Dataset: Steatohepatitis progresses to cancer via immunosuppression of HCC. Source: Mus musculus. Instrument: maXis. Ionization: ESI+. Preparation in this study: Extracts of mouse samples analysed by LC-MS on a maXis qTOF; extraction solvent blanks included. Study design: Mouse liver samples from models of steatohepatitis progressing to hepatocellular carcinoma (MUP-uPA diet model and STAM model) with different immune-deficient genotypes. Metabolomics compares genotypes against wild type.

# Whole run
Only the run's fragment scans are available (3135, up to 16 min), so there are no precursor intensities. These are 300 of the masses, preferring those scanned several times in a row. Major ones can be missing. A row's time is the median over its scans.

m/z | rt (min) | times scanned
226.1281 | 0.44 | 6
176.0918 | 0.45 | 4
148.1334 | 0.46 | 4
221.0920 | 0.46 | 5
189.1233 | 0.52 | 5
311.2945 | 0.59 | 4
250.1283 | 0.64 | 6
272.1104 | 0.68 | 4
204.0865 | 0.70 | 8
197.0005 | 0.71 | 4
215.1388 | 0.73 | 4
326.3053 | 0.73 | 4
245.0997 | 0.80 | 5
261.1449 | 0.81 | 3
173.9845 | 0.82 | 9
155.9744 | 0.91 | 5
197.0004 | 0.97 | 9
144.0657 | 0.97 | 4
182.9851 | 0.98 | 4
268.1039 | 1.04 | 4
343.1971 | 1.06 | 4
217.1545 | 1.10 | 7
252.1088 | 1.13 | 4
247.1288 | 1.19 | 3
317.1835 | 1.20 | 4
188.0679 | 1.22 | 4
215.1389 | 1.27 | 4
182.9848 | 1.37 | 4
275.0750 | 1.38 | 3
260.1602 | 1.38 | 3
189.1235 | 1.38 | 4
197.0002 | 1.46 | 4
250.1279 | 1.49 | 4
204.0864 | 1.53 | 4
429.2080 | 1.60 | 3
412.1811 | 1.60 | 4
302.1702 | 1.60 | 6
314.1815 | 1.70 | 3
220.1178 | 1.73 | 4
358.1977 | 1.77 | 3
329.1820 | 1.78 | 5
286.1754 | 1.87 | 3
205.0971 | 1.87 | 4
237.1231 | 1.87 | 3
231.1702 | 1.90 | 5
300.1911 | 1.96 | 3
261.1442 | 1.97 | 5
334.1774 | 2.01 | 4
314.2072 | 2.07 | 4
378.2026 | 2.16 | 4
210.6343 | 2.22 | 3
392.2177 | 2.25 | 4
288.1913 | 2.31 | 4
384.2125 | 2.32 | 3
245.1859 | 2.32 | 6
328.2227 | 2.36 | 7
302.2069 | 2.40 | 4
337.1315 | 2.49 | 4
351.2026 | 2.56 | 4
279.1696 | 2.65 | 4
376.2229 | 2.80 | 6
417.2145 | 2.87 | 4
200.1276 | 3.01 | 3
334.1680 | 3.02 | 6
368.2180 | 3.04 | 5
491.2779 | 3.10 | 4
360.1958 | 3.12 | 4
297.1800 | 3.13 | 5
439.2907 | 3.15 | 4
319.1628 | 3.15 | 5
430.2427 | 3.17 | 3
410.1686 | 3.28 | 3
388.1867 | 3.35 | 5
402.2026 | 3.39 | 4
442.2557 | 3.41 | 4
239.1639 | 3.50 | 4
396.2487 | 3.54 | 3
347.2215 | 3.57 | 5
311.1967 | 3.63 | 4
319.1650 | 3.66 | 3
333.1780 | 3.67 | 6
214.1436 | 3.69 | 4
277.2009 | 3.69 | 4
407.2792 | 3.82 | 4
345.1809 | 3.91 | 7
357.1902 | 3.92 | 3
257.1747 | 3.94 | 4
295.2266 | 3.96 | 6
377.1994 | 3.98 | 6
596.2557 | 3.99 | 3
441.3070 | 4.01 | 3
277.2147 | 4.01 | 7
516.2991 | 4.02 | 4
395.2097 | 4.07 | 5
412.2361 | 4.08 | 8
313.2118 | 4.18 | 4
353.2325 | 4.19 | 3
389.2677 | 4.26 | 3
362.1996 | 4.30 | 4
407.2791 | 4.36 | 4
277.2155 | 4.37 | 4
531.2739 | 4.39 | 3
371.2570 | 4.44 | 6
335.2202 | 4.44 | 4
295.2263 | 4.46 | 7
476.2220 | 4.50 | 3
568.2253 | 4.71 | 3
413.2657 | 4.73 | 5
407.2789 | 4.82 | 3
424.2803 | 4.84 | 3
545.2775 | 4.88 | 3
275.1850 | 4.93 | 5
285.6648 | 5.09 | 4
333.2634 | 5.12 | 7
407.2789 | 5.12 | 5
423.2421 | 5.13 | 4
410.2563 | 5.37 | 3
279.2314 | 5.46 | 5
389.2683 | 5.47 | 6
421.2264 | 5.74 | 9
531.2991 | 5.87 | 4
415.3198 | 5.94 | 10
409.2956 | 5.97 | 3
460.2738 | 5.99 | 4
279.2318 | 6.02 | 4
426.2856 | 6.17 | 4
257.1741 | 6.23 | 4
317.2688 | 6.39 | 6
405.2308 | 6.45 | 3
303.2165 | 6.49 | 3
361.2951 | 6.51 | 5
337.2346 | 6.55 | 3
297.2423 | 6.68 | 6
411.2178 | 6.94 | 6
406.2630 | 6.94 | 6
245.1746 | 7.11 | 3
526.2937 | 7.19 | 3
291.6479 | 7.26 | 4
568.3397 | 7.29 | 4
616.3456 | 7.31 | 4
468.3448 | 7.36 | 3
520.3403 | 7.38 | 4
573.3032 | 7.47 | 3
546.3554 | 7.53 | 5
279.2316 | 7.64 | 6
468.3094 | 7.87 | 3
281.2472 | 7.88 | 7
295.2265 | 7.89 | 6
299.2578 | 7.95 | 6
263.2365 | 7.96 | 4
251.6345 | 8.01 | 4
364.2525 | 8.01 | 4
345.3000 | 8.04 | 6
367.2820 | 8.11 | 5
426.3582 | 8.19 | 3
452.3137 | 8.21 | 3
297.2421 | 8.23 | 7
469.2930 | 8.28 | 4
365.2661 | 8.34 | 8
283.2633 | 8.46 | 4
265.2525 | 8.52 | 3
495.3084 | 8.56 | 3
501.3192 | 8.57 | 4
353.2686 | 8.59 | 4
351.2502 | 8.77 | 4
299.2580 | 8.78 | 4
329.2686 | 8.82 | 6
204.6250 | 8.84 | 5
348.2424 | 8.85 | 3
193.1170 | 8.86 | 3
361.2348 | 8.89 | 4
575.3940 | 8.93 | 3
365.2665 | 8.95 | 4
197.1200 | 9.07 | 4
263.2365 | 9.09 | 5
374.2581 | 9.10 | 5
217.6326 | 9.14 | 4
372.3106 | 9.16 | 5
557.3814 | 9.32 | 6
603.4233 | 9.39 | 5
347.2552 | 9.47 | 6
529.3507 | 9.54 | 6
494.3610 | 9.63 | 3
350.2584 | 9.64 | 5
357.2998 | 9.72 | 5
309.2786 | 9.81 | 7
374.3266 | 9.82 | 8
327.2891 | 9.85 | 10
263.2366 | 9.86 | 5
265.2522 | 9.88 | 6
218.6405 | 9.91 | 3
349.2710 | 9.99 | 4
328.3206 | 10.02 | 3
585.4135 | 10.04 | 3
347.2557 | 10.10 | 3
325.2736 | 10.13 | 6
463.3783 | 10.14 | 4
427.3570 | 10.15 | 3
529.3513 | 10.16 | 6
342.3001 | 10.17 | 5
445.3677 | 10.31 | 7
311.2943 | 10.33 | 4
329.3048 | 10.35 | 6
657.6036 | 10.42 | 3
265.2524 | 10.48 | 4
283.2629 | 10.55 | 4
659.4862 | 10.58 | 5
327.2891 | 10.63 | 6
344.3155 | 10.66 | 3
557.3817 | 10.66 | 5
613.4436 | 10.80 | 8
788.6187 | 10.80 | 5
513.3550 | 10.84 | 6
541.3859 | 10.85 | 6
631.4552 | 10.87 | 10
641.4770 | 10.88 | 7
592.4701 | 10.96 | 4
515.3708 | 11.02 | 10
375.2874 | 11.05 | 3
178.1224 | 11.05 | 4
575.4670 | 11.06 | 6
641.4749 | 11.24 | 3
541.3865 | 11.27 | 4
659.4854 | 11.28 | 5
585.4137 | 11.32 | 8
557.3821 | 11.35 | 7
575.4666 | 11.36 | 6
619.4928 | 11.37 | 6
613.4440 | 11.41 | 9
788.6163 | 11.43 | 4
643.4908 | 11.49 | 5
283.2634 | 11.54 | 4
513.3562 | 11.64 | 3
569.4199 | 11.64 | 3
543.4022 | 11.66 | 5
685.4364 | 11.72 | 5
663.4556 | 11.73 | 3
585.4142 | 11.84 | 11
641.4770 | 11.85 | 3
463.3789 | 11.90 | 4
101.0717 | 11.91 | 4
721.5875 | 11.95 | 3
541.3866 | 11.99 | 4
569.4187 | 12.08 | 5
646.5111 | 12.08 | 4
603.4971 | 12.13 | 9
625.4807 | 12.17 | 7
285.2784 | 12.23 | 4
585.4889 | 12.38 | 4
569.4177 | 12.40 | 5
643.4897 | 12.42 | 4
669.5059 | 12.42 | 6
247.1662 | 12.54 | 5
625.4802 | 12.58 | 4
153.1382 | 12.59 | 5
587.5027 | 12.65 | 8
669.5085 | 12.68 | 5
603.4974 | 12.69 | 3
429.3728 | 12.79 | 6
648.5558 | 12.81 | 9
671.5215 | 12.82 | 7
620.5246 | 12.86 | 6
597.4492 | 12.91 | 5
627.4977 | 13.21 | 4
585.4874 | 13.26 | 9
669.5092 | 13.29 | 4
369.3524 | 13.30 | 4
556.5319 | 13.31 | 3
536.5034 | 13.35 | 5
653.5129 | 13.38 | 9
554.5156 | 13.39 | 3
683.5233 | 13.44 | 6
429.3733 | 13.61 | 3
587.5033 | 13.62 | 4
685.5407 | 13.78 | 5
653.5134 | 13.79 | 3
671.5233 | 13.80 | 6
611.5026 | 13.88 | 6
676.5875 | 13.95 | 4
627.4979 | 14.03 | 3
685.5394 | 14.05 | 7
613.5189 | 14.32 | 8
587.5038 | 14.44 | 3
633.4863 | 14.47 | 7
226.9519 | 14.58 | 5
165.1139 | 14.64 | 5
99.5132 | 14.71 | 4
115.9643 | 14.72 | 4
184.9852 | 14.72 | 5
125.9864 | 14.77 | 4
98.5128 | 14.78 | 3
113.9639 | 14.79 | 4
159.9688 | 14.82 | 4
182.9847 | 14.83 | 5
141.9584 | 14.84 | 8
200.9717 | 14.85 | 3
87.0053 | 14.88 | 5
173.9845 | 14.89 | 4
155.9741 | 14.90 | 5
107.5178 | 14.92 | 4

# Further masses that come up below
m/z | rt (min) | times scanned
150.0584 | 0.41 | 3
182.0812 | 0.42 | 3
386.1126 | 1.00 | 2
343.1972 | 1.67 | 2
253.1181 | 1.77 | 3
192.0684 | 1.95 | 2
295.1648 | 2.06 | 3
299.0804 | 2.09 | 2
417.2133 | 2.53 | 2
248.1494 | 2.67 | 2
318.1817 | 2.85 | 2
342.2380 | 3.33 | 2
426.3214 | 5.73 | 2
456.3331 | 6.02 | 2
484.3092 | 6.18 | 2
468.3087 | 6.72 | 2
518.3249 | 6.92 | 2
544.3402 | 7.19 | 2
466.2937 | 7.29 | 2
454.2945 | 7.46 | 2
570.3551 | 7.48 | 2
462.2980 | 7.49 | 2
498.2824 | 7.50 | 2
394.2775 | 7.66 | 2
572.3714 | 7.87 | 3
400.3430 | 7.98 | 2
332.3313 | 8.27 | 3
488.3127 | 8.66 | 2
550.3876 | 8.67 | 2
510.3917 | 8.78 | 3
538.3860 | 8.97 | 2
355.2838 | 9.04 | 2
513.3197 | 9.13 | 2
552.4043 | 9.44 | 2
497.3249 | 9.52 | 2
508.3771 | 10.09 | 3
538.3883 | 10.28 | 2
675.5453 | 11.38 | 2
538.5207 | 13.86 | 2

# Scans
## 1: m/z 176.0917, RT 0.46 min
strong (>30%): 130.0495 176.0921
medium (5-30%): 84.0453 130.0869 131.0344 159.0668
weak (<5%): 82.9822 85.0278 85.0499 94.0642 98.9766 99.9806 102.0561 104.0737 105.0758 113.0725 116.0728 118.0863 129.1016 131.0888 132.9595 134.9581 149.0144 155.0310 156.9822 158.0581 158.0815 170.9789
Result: Likely Poly(gamma-ethyl L-glutamate), CCOC(=O)CCC(N)C(=O)O (C7H13NO4, [M+H]+). (p = 0.73).
Assigned peaks: 84.0453 C4H6NO+ (loss of C3H8O3); 85.0278 C4H5O2+ (loss of C3H9NO2); 118.0863 C5H12NO2+ (loss of C2H2O2); 130.0495 C5H8NO3+ (loss of C2H6O); 130.0869 C6H12NO2+ (loss of CH2O2); 131.0344 C5H7O4+ (loss of C2H7N); 158.0815 C7H12NO3+ (loss of H2O); 176.0921 C7H14NO4+ precursor
Chance of each structure for C7H13NO4 [M+H]+: Poly(gamma-ethyl L-glutamate), CCOC(=O)CCC(N)C(=O)O: 0.73; other: 0.27

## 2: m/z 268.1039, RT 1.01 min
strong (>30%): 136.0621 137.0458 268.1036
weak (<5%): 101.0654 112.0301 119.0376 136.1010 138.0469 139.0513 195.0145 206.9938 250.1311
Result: Likely Adenosine, Nc1ncnc2c1ncn2C1OC(CO)C(O)C1O (C10H13N5O4, [M+H]+). (p = 0.82).
Assigned peaks: 136.0621 C5H6N5+ protonated adenine; 137.0458 C5H5N4O+; 268.1036 C10H14N5O4+ precursor
Chance of each structure for C10H13N5O4 [M+H]+: Adenosine, Nc1ncnc2c1ncn2C1OC(CO)C(O)C1O: 0.82; other: 0.18

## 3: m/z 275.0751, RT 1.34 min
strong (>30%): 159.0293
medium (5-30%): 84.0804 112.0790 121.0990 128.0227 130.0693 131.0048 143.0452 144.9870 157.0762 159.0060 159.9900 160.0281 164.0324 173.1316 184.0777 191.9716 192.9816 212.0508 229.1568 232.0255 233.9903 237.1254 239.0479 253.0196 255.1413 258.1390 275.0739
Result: Tentatively Deoxyinosine, O=c1[nH]cnc2c1ncn2C1CC(O)C(CO)O1 (C10H12N4O4, [M+Na]+). (p = 0.58).
Assigned peaks: 84.0804 C5H10N+; 128.0227 C5H3N3Na+; 143.0452 C5H7N2O3+; 159.0060 C7H4NaO3+; 159.0293 C7H6NNaO2+•; 164.0324 C6H7NNaO3+; 275.0739 C10H12N4NaO4+ precursor
Chance of each structure for C10H12N4O4 [M+Na]+: Deoxyinosine, O=c1[nH]cnc2c1ncn2C1CC(O)C(CO)O1: 0.58; other: 0.42

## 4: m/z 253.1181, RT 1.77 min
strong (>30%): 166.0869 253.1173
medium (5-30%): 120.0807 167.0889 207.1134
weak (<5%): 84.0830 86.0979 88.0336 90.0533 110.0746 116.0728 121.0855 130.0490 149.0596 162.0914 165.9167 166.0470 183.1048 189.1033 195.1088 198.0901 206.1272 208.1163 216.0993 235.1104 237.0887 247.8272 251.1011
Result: Likely Ser-phe, NC(CO)C(=O)NC(Cc1ccccc1)C(=O)O or a close isomer (C12H16N2O4, [M+H]+). (p = 0.87).
Assigned peaks: 120.0807 C8H10N+; 149.0596 C9H9O2+; 162.0914 C10H12NO+ (loss of C2H5NO3); 166.0869 C9H12NO2+ (loss of C3H5NO2); 207.1134 C11H15N2O2+ (loss of CH2O2); 253.1173 C12H17N2O4+ precursor

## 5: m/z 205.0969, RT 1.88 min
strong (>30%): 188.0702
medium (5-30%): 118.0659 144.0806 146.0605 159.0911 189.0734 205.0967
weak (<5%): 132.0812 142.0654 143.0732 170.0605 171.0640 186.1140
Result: Neutral formula C11H12N2O2 ([M+H]+); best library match Tryptophan, SMILES NC(Cc1c[nH]c2ccccc12)C(=O)O. Ambiguous: O=C(O)CNCc1c[nH]c2ccccc12 fits too.
Assigned peaks: 118.0659 C8H8N+ (loss of C3H5NO2); 132.0812 C9H10N+ (loss of C2H3NO2); 144.0806 C10H10N+ (loss of CH3NO2); 146.0605 C9H8NO+ (loss of C2H5NO); 159.0911 C10H11N2+ (loss of CH2O2); 170.0605 C11H8NO+ (loss of H2O + NH3); 188.0702 C11H10NO2+ (loss of NH3); 205.0967 C11H13N2O2+ precursor

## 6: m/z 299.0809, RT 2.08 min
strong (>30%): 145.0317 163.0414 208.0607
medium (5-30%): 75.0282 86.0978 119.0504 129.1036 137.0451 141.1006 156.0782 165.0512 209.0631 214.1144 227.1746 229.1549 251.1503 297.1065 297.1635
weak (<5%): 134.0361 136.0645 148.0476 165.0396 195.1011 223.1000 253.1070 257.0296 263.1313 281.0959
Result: [M+H]+ of C11H14N4O4S; a weak lead is 5'-Methylthioinosine, CSCC1OC(n2cnc3c(=O)[nH]cnc32)C(O)C1O or something close to it. (p = 0.66).
Assigned peaks: 137.0451 C5H5N4O+; 145.0317 C6H9O2S+; 208.0607 C10H10NO4+ (loss of CH5N3S)
Chance of each structure for C11H14N4O4S [M+H]+: 5'-Methylthioinosine, CSCC1OC(n2cnc3c(=O)[nH]cnc32)C(O)C1O: 0.43; CSC1OC(Cn2cnc3c(=O)[nH]cnc32)C(O)C1O: 0.20; other: 0.37

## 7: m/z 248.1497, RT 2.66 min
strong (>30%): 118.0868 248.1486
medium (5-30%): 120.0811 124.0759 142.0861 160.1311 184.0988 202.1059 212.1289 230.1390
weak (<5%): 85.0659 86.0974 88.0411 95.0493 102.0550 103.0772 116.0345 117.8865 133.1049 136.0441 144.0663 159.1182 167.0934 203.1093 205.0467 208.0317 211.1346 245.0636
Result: Tentatively CCOC(=O)CCNC(=O)C(O)C(C)(C)CO (C11H21NO5, [M+H]+). (p = 0.61).
Assigned peaks: 86.0974 C5H12N+; 102.0550 C4H8NO2+; 116.0345 C4H6NO3+; 118.0868 C5H12NO2+; 120.0811 C8H10N+; 124.0759 C7H10NO+; 142.0861 C7H12NO2+; 212.1289 C11H18NO3+ (loss of 2 H2O); 230.1390 C11H20NO4+ (loss of H2O); 248.1486 C11H22NO5+ precursor
Chance of each structure for C11H21NO5 [M+H]+: CCOC(=O)CCNC(=O)C(O)C(C)(C)CO: 0.61; other: 0.39

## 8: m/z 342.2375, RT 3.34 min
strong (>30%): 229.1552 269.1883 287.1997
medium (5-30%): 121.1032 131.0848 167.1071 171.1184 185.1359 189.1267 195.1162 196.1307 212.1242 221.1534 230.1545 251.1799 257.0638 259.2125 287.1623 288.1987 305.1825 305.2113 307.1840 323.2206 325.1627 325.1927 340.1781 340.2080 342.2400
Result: [M+H]+ of C17H31N3O4; a weak lead is diprotin A, CCC(C)C(N)C(=O)N1CCCC1C(=O)NC(C(=O)O)C(C)CC or something close to it. This scan alone may not settle the call. (p = 0.50).
Assigned peaks: 131.0848 C10H11+; 167.1071 C10H15O2+; 195.1162 C15H15+; 221.1534 C14H21O2+; 229.1552 C11H21N2O3+; 230.1545 C15H20NO+; 269.1883 C17H23N3+•; 287.1997 C17H25N3O+•; 323.2206 C17H29N3O3+•; 342.2400 C17H32N3O4+ precursor
Chance of each structure for C17H31N3O4 [M+H]+: diprotin A, CCC(C)C(N)C(=O)N1CCCC1C(=O)NC(C(=O)O)C(C)CC: 0.31; Leu-Pro-Ile, CCC(C)C(NC(=O)C1CCCN1C(=O)C(N)CC(C)C)C(=O)O: 0.04; Ile-Pro-Leu, CCC(C)C(N)C(=O)N1CCCC1C(=O)NC(CC(C)C)C(=O)O: 0.03; other: 0.62

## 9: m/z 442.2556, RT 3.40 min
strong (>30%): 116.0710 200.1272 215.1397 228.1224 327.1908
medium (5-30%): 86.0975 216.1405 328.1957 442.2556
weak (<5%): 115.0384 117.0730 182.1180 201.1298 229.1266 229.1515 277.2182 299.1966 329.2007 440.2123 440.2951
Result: [M+H]+ of C21H35N3O7; a weak lead is COC(=O)CCC(=O)NC(CC(C)C)C(=O)NC(C(=O)N1CCCC1C(=O)O)C(C)C or something close to it. (p = 0.52). Likely class: Carboxylic acids and derivatives.
Assigned peaks: 86.0975 C5H12N+; 116.0710 C5H10NO2+; 200.1272 C10H18NO3+; 215.1397 C10H19N2O3+; 228.1224 C11H18NO4+; 327.1908 C16H27N2O5+; 442.2556 C21H36N3O7+ precursor
Chance of each structure for C21H35N3O7 [M+H]+: COC(=O)CCC(=O)NC(CC(C)C)C(=O)NC(C(=O)N1CCCC1C(=O)O)C(C)C: 0.11; CC(C)CC(NC(=O)CCCC(=O)O)C(=O)NC(C(=O)N1CCCC1C(=O)O)C(C)C (in silico): 0.03; other: 0.86

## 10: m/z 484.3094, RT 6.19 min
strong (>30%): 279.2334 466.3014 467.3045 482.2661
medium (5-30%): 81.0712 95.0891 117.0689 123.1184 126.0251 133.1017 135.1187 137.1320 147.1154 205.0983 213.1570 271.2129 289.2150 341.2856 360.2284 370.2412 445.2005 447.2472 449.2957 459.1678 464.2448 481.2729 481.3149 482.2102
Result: [M+H]+ of C26H45NO5S; a weak lead is Taurolithocholic acid, CC(CCC(=O)NCCS(=O)(=O)O)C1CCC2C3CCC4CC(O)CCC4(C)C3CCC12C or something close to it.

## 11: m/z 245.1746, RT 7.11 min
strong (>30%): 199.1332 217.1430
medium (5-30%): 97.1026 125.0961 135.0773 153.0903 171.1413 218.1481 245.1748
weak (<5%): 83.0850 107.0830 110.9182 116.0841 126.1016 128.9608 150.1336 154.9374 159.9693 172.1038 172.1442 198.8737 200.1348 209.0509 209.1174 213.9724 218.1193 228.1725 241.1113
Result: [M+H]+ of C13H24O4; a weak lead is Diethyl azelate, CCOC(=O)CCCCCCCC(=O)OCC or something close to it. This scan alone may not settle the call. (p = 0.69).
Assigned peaks: 125.0961 C8H13O+; 199.1332 C11H19O3+ (loss of C2H6O); 217.1430 C11H21O4+ (loss of C2H4); 245.1748 C13H25O4+ precursor
Chance of each structure for C13H24O4 [M+H]+: Diethyl azelate, CCOC(=O)CCCCCCCC(=O)OCC: 0.38; other: 0.62

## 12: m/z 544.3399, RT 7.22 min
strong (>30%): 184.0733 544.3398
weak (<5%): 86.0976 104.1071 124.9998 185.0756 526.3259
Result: Tentatively the lipid LPC 20:4 (C28H50NO7P, [M+H]+). (p = 0.53).
Assigned peaks: 124.9998 C2H6O4P+; 184.0733 C5H15NO4P+; 544.3398 C28H51NO7P+ precursor

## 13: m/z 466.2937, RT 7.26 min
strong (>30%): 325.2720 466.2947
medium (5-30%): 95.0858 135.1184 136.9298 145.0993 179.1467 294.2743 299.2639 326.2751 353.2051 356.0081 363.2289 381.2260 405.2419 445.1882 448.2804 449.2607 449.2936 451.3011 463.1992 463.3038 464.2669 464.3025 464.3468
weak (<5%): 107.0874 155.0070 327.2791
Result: lysophosphatidylethanolamine; LPE 17:1; C22H44NO7P; [M+H]+.
Assigned peaks: 95.0858 C7H11+; 363.2289 C18H36O5P+; 405.2419 C20H38O6P+ (loss of C2H7NO); 448.2804 C22H43NO6P+ (loss of H2O); 466.2947 C22H45NO7P+ precursor

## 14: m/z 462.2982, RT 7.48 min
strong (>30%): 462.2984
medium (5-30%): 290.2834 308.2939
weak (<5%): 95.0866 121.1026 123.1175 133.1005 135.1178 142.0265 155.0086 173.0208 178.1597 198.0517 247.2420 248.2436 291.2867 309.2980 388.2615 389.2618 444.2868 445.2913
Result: Likely the lipid LPE O-18:3 (C23H44NO6P, [M+H]+). (p = 0.87).
Assigned peaks: 123.1175 C9H15+; 135.1178 C10H15+; 142.0265 C2H9NO4P+; 173.0208 C3H10O6P+; 198.0517 C5H13NO5P+; 247.2420 C18H31+; 290.2834 C20H36N+; 308.2939 C20H38NO+; 388.2615 C20H39NO4P+ (loss of C3H6O2); 444.2868 C23H43NO5P+ (loss of H2O); 462.2984 C23H45NO6P+ precursor

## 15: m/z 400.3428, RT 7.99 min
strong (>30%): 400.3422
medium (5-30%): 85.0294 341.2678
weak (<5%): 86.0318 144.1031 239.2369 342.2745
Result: CAR 16:0, C23H45NO4, [M+H]+; acylcarnitine by its class-specific fragments. Branching and the place of the chain on the backbone are not determined.
Assigned peaks: 85.0294 C4H5O2+; 341.2678 C20H37O4+ (loss of C3H9N); 400.3422 C23H46NO4+ precursor

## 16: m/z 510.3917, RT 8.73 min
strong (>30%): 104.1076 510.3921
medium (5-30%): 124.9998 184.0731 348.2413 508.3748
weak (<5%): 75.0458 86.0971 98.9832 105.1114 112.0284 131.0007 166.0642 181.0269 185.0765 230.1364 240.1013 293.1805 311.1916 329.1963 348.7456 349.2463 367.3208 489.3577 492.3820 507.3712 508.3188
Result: Level 3: C26H56NO6P | [M+H]+ | LPC O-18:0 or isomer.
Assigned peaks: 86.0971 C5H12N+; 104.1076 C5H14NO+; 124.9998 C2H6O4P+; 184.0731 C5H15NO4P+; 510.3921 C26H57NO6P+ precursor

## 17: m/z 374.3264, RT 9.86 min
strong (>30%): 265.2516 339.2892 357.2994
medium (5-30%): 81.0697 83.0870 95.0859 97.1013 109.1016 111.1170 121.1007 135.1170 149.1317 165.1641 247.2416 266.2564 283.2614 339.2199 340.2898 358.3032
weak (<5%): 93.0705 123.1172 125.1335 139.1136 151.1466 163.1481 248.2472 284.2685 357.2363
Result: [M+NH4]+ of MG 18:1, C21H40O4. (p = 0.93).
Assigned peaks: 81.0697 C6H9+; 95.0859 C7H11+; 97.1013 C7H13+; 109.1016 C8H13+; 111.1170 C8H15+; 121.1007 C9H13+; 135.1170 C10H15+; 149.1317 C11H17+; 163.1481 C12H19+; 165.1641 C12H21+; 247.2416 C18H31+; 265.2516 C18H33O+; 339.2892 C21H39O3+ (loss of H2O + NH3); 357.2994 C21H41O4+ (loss of NH3)

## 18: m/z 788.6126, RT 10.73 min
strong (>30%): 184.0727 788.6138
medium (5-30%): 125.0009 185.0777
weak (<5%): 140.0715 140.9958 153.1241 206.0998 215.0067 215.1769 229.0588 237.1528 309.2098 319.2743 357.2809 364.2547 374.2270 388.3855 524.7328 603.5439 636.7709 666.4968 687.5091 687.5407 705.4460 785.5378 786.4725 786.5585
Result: PC 36:1, C44H86NO8P, [M+H]+; phosphatidylcholine by its class-specific fragments.
Assigned peaks: 125.0009 C2H6O4P+; 184.0727 C5H15NO4P+; 788.6138 C44H87NO8P+ precursor

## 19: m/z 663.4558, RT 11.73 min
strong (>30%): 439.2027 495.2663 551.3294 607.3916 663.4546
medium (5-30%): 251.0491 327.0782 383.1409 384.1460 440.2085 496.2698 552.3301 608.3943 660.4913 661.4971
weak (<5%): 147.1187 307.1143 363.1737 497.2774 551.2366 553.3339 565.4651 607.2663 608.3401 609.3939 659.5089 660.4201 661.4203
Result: Tris(2,4-di-tert-butylphenyl)phosphate, C42H63O4P, [M+H]+, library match (level 2). SMILES O(c1ccc(C(C)(C)C)cc1C(C)(C)C)P(=O)(Oc1ccc(C(C)(C)C)cc1C(C)(C)C)Oc1ccc(C(C)(C)C)cc1C(C)(C)C Isomers are not excluded.
Assigned peaks: 327.0782 C18H16O4P+; 383.1409 C22H24O4P+; 439.2027 C26H32O4P+; 495.2663 C30H40O4P+; 551.3294 C34H48O4P+; 607.3916 C38H56O4P+ (loss of C4H8); 663.4546 C42H64O4P+ precursor

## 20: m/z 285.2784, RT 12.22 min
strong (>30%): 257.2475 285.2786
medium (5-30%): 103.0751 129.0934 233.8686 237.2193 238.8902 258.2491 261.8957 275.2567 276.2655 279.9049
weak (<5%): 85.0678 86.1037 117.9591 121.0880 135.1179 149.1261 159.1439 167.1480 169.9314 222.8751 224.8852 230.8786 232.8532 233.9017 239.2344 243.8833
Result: Likely ethyl hexadecanoate, CCCCCCCCCCCCCCCC(=O)OCC or a close isomer (C18H36O2, [M+H]+). (p = 0.78). Likely class: Fatty Acyls.
Assigned peaks: 103.0751 C5H11O2+; 135.1179 C10H15+; 257.2475 C16H33O2+ (loss of C2H4); 285.2786 C18H37O2+ precursor
Chance of each structure for C18H36O2 [M+H]+: ethyl hexadecanoate, CCCCCCCCCCCCCCCC(=O)OCC: 0.26; stearic acid, CCCCCCCCCCCCCCCCCC(=O)O: 0.07; other: 0.67

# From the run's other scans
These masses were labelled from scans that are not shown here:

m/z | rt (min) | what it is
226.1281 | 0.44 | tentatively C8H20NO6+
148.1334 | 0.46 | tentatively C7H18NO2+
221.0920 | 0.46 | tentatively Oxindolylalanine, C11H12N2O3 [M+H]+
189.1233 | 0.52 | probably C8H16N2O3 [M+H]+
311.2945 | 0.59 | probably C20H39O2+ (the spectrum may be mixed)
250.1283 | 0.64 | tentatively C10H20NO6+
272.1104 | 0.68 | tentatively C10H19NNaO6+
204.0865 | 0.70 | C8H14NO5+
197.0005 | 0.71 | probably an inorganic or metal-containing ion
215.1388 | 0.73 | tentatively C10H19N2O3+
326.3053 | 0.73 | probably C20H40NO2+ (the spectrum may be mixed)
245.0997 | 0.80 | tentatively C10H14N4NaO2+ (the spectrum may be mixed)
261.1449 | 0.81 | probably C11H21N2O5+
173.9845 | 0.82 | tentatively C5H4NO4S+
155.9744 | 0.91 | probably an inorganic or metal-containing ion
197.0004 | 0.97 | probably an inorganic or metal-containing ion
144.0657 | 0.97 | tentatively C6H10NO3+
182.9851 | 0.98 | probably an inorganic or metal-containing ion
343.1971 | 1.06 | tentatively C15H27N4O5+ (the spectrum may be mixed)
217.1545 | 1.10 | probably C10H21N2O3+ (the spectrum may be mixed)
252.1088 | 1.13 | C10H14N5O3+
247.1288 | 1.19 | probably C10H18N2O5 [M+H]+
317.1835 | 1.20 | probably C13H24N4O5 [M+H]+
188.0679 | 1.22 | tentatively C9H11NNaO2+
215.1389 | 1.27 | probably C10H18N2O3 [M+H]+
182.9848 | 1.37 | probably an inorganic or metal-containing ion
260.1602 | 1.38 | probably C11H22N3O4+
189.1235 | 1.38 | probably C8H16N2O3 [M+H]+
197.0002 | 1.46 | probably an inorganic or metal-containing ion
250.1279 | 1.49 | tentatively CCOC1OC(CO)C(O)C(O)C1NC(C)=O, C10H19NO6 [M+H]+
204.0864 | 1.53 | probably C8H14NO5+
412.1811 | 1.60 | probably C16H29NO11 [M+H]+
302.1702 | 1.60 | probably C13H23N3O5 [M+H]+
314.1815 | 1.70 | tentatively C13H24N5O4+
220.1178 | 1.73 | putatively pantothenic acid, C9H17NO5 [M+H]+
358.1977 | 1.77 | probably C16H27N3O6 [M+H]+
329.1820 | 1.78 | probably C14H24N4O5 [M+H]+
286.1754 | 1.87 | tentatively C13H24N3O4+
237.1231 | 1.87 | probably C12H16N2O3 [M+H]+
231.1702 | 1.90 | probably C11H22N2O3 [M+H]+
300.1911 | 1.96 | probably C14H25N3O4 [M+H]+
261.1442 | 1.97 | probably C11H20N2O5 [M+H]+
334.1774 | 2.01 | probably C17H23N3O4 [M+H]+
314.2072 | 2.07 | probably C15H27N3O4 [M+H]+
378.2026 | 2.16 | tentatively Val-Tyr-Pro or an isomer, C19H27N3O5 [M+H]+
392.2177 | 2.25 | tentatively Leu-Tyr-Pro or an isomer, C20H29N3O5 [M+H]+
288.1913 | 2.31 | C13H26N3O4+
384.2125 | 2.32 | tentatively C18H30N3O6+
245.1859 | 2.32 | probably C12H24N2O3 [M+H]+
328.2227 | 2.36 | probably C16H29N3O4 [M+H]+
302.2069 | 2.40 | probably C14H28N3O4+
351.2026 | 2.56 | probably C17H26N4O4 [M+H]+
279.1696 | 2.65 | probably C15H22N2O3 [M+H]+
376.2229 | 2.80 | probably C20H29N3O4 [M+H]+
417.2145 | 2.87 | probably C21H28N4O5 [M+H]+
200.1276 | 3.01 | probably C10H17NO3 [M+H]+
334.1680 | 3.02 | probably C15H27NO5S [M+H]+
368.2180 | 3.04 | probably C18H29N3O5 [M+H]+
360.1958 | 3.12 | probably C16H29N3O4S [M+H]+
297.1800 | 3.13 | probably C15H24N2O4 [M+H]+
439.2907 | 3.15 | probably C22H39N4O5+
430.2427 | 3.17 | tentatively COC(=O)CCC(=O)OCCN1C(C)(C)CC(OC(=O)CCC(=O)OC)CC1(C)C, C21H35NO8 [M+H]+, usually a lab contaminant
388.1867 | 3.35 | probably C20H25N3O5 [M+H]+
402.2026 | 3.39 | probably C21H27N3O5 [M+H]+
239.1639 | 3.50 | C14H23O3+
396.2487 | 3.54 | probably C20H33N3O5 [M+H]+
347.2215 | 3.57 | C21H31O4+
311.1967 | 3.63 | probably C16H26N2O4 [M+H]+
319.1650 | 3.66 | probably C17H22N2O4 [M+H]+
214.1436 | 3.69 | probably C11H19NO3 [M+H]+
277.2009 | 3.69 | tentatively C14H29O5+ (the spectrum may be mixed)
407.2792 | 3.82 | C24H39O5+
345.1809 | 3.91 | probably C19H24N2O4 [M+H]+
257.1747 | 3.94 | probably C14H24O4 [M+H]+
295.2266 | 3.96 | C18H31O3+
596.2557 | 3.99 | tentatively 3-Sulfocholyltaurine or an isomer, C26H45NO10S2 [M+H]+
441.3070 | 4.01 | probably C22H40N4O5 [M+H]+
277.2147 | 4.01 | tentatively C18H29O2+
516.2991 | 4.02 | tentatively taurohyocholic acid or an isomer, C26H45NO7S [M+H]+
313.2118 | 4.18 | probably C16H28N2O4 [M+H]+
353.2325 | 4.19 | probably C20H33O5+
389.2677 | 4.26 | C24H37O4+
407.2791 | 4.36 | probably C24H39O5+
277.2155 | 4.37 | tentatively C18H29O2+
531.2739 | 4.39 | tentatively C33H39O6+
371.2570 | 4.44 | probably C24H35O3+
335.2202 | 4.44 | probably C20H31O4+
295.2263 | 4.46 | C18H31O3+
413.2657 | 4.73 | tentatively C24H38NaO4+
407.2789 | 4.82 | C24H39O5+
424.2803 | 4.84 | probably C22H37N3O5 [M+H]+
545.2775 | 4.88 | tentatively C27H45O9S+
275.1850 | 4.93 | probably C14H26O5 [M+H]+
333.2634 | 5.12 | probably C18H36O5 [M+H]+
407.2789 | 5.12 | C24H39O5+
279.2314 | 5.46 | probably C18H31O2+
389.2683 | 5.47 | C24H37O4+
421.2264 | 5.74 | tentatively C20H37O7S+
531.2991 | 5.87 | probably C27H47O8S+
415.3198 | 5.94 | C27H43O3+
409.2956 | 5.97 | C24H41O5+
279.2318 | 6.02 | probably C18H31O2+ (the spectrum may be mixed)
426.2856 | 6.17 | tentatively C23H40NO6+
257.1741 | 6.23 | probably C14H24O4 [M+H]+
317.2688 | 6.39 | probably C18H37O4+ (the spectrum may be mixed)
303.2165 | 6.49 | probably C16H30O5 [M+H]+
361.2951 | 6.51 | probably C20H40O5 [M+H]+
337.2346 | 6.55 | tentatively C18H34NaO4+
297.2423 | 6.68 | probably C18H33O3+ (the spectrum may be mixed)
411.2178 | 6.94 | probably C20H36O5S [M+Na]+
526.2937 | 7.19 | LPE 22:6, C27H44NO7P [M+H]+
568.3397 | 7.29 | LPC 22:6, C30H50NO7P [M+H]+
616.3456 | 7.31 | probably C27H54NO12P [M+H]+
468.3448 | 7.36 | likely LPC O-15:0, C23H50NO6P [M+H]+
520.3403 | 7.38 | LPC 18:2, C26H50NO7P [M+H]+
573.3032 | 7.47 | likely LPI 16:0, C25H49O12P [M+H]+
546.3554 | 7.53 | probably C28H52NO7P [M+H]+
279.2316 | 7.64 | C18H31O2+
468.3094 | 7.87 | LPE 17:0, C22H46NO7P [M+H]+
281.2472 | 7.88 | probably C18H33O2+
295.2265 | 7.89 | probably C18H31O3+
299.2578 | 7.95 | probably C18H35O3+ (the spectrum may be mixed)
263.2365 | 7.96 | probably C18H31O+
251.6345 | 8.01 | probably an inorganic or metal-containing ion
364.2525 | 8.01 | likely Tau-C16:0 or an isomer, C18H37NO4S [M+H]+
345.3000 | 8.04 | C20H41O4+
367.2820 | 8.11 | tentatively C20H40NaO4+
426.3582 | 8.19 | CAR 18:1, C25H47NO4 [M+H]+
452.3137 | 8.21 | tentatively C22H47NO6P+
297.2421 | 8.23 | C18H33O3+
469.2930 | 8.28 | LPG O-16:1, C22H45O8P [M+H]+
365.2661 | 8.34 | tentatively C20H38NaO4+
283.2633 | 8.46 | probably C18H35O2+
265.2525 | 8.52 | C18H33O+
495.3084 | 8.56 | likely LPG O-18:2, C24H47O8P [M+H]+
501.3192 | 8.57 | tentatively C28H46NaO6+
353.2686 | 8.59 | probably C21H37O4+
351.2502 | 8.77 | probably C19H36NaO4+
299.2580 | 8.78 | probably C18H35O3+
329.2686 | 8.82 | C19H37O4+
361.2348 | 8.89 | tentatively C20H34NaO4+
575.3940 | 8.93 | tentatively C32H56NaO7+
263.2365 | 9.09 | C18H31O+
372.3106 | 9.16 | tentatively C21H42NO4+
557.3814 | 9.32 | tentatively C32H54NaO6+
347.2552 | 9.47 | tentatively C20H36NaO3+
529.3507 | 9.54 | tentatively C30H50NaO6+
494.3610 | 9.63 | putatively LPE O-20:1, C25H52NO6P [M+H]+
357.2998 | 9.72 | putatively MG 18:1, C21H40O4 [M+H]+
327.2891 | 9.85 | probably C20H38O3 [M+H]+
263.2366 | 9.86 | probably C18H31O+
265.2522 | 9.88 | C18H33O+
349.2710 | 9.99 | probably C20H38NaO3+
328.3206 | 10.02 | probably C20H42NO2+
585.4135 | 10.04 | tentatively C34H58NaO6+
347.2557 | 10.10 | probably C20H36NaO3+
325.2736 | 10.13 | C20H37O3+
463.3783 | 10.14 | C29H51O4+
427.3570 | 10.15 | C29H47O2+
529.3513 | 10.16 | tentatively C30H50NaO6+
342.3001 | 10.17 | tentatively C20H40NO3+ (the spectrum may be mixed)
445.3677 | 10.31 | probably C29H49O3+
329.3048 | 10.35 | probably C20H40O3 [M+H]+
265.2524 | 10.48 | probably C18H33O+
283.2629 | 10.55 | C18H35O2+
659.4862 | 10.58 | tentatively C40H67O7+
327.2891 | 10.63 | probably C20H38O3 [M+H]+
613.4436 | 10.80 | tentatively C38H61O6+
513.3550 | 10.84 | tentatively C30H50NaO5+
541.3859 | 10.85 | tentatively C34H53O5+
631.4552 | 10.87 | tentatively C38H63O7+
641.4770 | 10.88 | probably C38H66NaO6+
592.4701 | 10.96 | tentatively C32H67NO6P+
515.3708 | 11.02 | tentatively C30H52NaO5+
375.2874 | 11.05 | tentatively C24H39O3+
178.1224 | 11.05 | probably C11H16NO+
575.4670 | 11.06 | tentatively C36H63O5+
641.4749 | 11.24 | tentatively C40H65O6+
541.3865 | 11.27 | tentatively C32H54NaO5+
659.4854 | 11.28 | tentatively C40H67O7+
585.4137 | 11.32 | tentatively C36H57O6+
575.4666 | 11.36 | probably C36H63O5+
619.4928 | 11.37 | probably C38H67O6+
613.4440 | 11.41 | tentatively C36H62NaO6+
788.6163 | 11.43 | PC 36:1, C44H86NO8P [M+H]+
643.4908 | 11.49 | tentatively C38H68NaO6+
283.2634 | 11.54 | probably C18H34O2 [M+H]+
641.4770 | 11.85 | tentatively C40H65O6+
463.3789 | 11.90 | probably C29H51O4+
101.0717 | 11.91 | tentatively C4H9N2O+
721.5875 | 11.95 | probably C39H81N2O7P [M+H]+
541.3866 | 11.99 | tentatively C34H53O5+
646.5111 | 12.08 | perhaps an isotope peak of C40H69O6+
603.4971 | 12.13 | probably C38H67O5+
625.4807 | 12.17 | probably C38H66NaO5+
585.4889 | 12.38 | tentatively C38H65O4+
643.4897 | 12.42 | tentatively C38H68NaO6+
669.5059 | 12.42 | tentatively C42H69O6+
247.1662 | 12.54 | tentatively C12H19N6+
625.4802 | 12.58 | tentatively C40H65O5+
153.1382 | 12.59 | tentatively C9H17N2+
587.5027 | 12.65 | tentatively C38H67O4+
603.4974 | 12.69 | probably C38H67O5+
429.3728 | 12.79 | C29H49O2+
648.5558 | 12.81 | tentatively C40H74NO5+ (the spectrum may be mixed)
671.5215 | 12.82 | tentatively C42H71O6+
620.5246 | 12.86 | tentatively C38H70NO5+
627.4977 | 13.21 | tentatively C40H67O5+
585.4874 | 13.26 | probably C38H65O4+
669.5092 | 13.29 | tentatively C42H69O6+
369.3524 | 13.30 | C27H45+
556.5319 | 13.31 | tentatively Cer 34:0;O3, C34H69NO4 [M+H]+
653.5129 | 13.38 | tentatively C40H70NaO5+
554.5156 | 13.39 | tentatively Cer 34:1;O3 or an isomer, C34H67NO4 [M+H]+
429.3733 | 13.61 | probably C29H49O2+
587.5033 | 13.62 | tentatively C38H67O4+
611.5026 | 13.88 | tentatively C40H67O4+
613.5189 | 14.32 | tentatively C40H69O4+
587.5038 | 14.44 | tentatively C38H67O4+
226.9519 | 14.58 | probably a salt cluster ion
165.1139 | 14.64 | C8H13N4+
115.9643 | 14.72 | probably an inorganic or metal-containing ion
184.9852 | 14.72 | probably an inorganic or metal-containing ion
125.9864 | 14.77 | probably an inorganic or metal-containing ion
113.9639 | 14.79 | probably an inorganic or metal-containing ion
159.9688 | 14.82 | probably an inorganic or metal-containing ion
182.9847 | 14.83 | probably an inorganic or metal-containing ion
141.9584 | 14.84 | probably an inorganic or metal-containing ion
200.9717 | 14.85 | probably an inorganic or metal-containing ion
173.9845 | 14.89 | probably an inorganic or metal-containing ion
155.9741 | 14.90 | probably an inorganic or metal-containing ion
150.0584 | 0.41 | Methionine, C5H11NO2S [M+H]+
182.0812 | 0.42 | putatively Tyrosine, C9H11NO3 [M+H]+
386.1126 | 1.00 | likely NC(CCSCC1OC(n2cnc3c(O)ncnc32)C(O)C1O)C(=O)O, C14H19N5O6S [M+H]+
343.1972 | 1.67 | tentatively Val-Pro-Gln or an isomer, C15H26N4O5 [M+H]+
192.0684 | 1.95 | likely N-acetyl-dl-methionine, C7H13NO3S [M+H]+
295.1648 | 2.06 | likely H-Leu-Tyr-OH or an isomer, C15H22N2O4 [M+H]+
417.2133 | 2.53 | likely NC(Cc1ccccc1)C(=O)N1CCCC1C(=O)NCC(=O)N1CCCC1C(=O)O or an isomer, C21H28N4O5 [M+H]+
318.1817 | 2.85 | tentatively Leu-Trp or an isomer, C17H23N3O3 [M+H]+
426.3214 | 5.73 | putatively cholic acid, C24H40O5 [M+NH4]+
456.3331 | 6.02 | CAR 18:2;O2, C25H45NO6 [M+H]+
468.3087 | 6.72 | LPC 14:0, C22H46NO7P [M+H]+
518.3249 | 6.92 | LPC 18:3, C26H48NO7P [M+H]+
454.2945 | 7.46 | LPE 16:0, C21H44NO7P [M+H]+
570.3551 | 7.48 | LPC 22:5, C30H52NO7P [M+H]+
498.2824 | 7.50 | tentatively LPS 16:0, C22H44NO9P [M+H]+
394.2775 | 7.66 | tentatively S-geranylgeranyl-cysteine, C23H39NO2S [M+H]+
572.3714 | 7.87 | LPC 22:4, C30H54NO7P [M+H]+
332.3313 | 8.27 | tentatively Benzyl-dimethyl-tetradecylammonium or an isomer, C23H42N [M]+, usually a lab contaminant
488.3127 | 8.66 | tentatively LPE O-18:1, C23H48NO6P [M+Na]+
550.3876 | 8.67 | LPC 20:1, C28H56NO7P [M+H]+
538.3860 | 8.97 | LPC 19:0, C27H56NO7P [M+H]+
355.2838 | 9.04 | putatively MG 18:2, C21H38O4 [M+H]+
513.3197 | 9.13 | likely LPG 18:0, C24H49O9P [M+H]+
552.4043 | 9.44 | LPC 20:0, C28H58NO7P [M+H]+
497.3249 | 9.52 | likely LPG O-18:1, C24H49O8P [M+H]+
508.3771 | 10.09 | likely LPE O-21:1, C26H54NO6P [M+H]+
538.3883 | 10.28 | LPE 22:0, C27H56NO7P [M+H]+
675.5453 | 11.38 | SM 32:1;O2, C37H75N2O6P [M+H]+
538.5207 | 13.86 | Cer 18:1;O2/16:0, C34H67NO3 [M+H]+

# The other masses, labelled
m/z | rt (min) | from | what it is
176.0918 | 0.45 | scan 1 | likely Poly(gamma-ethyl L-glutamate), C7H13NO4 [M+H]+
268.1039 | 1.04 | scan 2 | likely Adenosine, C10H13N5O4 [M+H]+
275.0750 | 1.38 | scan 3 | tentatively Deoxyinosine, C10H12N4O4 [M+Na]+
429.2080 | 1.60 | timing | probably [M+NH4]+ of the molecule that gives 412.1811 (C16H29NO11)
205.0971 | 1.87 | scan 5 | putatively Tryptophan or an isomer, C11H12N2O2 [M+H]+
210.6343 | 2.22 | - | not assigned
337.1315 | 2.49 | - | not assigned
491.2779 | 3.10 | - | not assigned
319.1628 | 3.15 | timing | probably [M+Na]+ of the molecule that gives 297.1800 (C15H24N2O4)
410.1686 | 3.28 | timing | probably [M+Na]+ of the molecule that gives 388.1867 (C20H25N3O5)
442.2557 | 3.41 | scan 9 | tentatively COC(=O)CCC(=O)NC(CC(C)C)C(=O)NC(C(=O)N1CCCC1C(=O)O)C(C)C or an isomer, C21H35N3O7 [M+H]+
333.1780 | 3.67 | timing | probably [M+Na]+ of the molecule that gives 311.1967 (C16H26N2O4)
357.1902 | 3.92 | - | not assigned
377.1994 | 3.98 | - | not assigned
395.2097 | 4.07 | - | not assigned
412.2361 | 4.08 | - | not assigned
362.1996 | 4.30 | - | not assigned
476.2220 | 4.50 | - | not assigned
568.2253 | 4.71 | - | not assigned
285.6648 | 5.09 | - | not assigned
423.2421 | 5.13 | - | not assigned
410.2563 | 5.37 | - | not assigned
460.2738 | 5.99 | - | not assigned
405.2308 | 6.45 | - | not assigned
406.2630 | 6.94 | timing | probably [M+NH4]+ of the molecule that gives 411.2178 (C20H36O5S)
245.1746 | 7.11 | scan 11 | tentatively Diethyl azelate or an isomer, C13H24O4 [M+H]+, usually a lab contaminant
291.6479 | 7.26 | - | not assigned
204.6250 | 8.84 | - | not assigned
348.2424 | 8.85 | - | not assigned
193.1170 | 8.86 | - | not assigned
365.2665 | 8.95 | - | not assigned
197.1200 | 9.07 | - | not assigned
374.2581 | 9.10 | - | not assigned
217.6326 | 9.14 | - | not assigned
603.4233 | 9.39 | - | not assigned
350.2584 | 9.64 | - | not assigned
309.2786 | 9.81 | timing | probably [M+H-H2O]+ of the molecule that gives 327.2891 (C20H38O3)
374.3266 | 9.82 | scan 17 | MG 18:1, C21H40O4 [M+NH4]+
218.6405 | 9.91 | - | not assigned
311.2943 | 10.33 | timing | probably [M+H-H2O]+ of the molecule that gives 329.3048 (C20H40O3)
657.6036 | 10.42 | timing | probably [2M+H]+ of the molecule that gives 329.3048 (C20H40O3)
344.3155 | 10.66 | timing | probably [M+NH4]+ of the molecule that gives 327.2891 (C20H38O3)
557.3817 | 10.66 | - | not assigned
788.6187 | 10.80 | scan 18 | PC 36:1, C44H86NO8P [M+H]+
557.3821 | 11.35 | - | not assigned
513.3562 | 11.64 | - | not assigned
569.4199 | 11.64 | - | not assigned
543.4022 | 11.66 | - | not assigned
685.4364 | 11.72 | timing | probably [M+Na]+ of the molecule that gives 663.4556 (putatively Tris(2,4-di-tert-butylphenyl)phosphate), usually a lab contaminant
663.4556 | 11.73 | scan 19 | putatively Tris(2,4-di-tert-butylphenyl)phosphate, C42H63O4P [M+H]+, usually a lab contaminant
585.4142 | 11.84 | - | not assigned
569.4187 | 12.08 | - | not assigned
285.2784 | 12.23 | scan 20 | likely ethyl hexadecanoate or an isomer, C18H36O2 [M+H]+
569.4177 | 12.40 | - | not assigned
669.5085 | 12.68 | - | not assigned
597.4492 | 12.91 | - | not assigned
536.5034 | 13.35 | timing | probably [M+H-H2O]+ of the molecule that gives 554.5156 (tentatively Cer 34:1;O3 or an isomer)
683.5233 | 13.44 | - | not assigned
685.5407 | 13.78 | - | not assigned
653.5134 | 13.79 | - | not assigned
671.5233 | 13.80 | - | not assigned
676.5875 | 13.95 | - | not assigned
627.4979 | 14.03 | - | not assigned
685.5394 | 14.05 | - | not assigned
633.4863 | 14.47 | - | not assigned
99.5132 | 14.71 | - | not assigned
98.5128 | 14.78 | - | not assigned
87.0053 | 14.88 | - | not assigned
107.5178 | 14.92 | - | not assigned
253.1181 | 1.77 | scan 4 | likely Ser-phe or an isomer, C12H16N2O4 [M+H]+
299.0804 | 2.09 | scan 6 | tentatively 5'-Methylthioinosine or an isomer, C11H14N4O4S [M+H]+
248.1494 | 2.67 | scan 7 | tentatively CCOC(=O)CCNC(=O)C(O)C(C)(C)CO, C11H21NO5 [M+H]+
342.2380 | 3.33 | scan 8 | tentatively diprotin A or an isomer, C17H31N3O4 [M+H]+
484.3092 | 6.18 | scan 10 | tentatively Taurolithocholic acid or an isomer, C26H45NO5S [M+H]+
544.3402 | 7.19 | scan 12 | tentatively LPC 20:4, C28H50NO7P [M+H]+
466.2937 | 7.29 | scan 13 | LPE 17:1, C22H44NO7P [M+H]+
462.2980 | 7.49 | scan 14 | likely LPE O-18:3, C23H44NO6P [M+H]+
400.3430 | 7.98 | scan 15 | CAR 16:0, C23H45NO4 [M+H]+
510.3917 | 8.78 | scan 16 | tentatively LPC O-18:0 or an isomer, C26H56NO6P [M+H]+

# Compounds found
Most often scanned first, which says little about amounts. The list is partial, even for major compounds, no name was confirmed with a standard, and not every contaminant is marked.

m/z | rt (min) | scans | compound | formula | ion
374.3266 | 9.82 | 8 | MG 18:1 | C21H40O4 | [M+NH4]+
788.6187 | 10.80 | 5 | PC 36:1 | C44H86NO8P | [M+H]+
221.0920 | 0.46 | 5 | tentatively Oxindolylalanine | C11H12N2O3 | [M+H]+
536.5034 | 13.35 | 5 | tentatively Cer 34:1;O3 or an isomer | C34H67NO4 | probably [M+H-H2O]+
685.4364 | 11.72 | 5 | putatively Tris(2,4-di-tert-butylphenyl)phosphate, usually a lab contaminant | C42H63O4P | probably [M+Na]+
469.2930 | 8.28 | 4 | LPG O-16:1 | C22H45O8P | [M+H]+
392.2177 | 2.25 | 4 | tentatively Leu-Tyr-Pro or an isomer | C20H29N3O5 | [M+H]+
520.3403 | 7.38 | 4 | LPC 18:2 | C26H50NO7P | [M+H]+
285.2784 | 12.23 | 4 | likely ethyl hexadecanoate or an isomer | C18H36O2 | [M+H]+
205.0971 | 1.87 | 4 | putatively Tryptophan or an isomer | C11H12N2O2 | [M+H]+
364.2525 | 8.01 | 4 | likely Tau-C16:0 or an isomer | C18H37NO4S | [M+H]+
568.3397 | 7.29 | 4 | LPC 22:6 | C30H50NO7P | [M+H]+
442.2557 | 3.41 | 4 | tentatively COC(=O)CCC(=O)NC(CC(C)C)C(=O)NC(C(=O)N1CCCC1C(=O)O)C(C)C or an isomer | C21H35N3O7 | [M+H]+
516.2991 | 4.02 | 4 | tentatively taurohyocholic acid or an isomer | C26H45NO7S | [M+H]+
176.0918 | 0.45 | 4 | likely Poly(gamma-ethyl L-glutamate) | C7H13NO4 | [M+H]+
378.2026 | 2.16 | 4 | tentatively Val-Tyr-Pro or an isomer | C19H27N3O5 | [M+H]+
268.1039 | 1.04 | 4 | likely Adenosine | C10H13N5O4 | [M+H]+
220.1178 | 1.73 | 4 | putatively pantothenic acid | C9H17NO5 | [M+H]+
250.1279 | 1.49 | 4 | tentatively CCOC1OC(CO)C(O)C(O)C1NC(C)=O | C10H19NO6 | [M+H]+
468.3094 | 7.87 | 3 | LPE 17:0 | C22H46NO7P | [M+H]+
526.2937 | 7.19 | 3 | LPE 22:6 | C27H44NO7P | [M+H]+
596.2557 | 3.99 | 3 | tentatively 3-Sulfocholyltaurine or an isomer | C26H45NO10S2 | [M+H]+
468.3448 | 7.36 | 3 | likely LPC O-15:0 | C23H50NO6P | [M+H]+
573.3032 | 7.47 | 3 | likely LPI 16:0 | C25H49O12P | [M+H]+
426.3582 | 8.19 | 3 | CAR 18:1 | C25H47NO4 | [M+H]+
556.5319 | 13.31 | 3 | tentatively Cer 34:0;O3 | C34H69NO4 | [M+H]+
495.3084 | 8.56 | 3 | likely LPG O-18:2 | C24H47O8P | [M+H]+
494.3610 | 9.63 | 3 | putatively LPE O-20:1 | C25H52NO6P | [M+H]+
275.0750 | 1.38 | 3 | tentatively Deoxyinosine | C10H12N4O4 | [M+Na]+
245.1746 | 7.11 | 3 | tentatively Diethyl azelate or an isomer, usually a lab contaminant | C13H24O4 | [M+H]+
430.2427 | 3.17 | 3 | tentatively COC(=O)CCC(=O)OCCN1C(C)(C)CC(OC(=O)CCC(=O)OC)CC1(C)C, usually a lab contaminant | C21H35NO8 | [M+H]+
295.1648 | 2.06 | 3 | likely H-Leu-Tyr-OH or an isomer | C15H22N2O4 | [M+H]+
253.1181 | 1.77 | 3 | likely Ser-phe or an isomer | C12H16N2O4 | [M+H]+
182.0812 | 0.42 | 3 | putatively Tyrosine | C9H11NO3 | [M+H]+
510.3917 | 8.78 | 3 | tentatively LPC O-18:0 or an isomer | C26H56NO6P | [M+H]+
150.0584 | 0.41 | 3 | Methionine | C5H11NO2S | [M+H]+
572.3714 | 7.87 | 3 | LPC 22:4 | C30H54NO7P | [M+H]+
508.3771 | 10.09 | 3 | likely LPE O-21:1 | C26H54NO6P | [M+H]+
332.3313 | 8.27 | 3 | tentatively Benzyl-dimethyl-tetradecylammonium or an isomer, usually a lab contaminant | C23H42N | [M]+
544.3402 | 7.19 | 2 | tentatively LPC 20:4 | C28H50NO7P | [M+H]+
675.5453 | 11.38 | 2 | SM 32:1;O2 | C37H75N2O6P | [M+H]+
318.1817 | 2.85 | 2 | tentatively Leu-Trp or an isomer | C17H23N3O3 | [M+H]+
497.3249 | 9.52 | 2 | likely LPG O-18:1 | C24H49O8P | [M+H]+
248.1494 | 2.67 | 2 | tentatively CCOC(=O)CCNC(=O)C(O)C(C)(C)CO | C11H21NO5 | [M+H]+
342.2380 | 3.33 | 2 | tentatively diprotin A or an isomer | C17H31N3O4 | [M+H]+
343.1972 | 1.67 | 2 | tentatively Val-Pro-Gln or an isomer | C15H26N4O5 | [M+H]+
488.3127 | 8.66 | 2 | tentatively LPE O-18:1 | C23H48NO6P | [M+Na]+
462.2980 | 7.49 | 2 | likely LPE O-18:3 | C23H44NO6P | [M+H]+
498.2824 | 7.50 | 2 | tentatively LPS 16:0 | C22H44NO9P | [M+H]+
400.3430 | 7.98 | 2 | CAR 16:0 | C23H45NO4 | [M+H]+
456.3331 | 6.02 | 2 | CAR 18:2;O2 | C25H45NO6 | [M+H]+
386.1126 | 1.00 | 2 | likely NC(CCSCC1OC(n2cnc3c(O)ncnc32)C(O)C1O)C(=O)O | C14H19N5O6S | [M+H]+
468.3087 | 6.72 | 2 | LPC 14:0 | C22H46NO7P | [M+H]+
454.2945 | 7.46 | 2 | LPE 16:0 | C21H44NO7P | [M+H]+
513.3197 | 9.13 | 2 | likely LPG 18:0 | C24H49O9P | [M+H]+
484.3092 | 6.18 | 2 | tentatively Taurolithocholic acid or an isomer | C26H45NO5S | [M+H]+
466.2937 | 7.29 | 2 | LPE 17:1 | C22H44NO7P | [M+H]+
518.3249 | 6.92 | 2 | LPC 18:3 | C26H48NO7P | [M+H]+
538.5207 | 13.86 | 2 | Cer 18:1;O2/16:0 | C34H67NO3 | [M+H]+
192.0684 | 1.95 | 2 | likely N-acetyl-dl-methionine | C7H13NO3S | [M+H]+
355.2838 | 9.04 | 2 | putatively MG 18:2 | C21H38O4 | [M+H]+
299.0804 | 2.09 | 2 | tentatively 5'-Methylthioinosine or an isomer | C11H14N4O4S | [M+H]+
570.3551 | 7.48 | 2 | LPC 22:5 | C30H52NO7P | [M+H]+
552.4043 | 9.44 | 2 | LPC 20:0 | C28H58NO7P | [M+H]+
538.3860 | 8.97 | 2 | LPC 19:0 | C27H56NO7P | [M+H]+
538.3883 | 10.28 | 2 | LPE 22:0 | C27H56NO7P | [M+H]+
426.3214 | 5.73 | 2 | putatively cholic acid | C24H40O5 | [M+NH4]+
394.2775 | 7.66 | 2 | tentatively S-geranylgeranyl-cysteine | C23H39NO2S | [M+H]+
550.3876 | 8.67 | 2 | LPC 20:1 | C28H56NO7P | [M+H]+
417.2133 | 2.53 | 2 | likely NC(Cc1ccccc1)C(=O)N1CCCC1C(=O)NCC(=O)N1CCCC1C(=O)O or an isomer | C21H28N4O5 | [M+H]+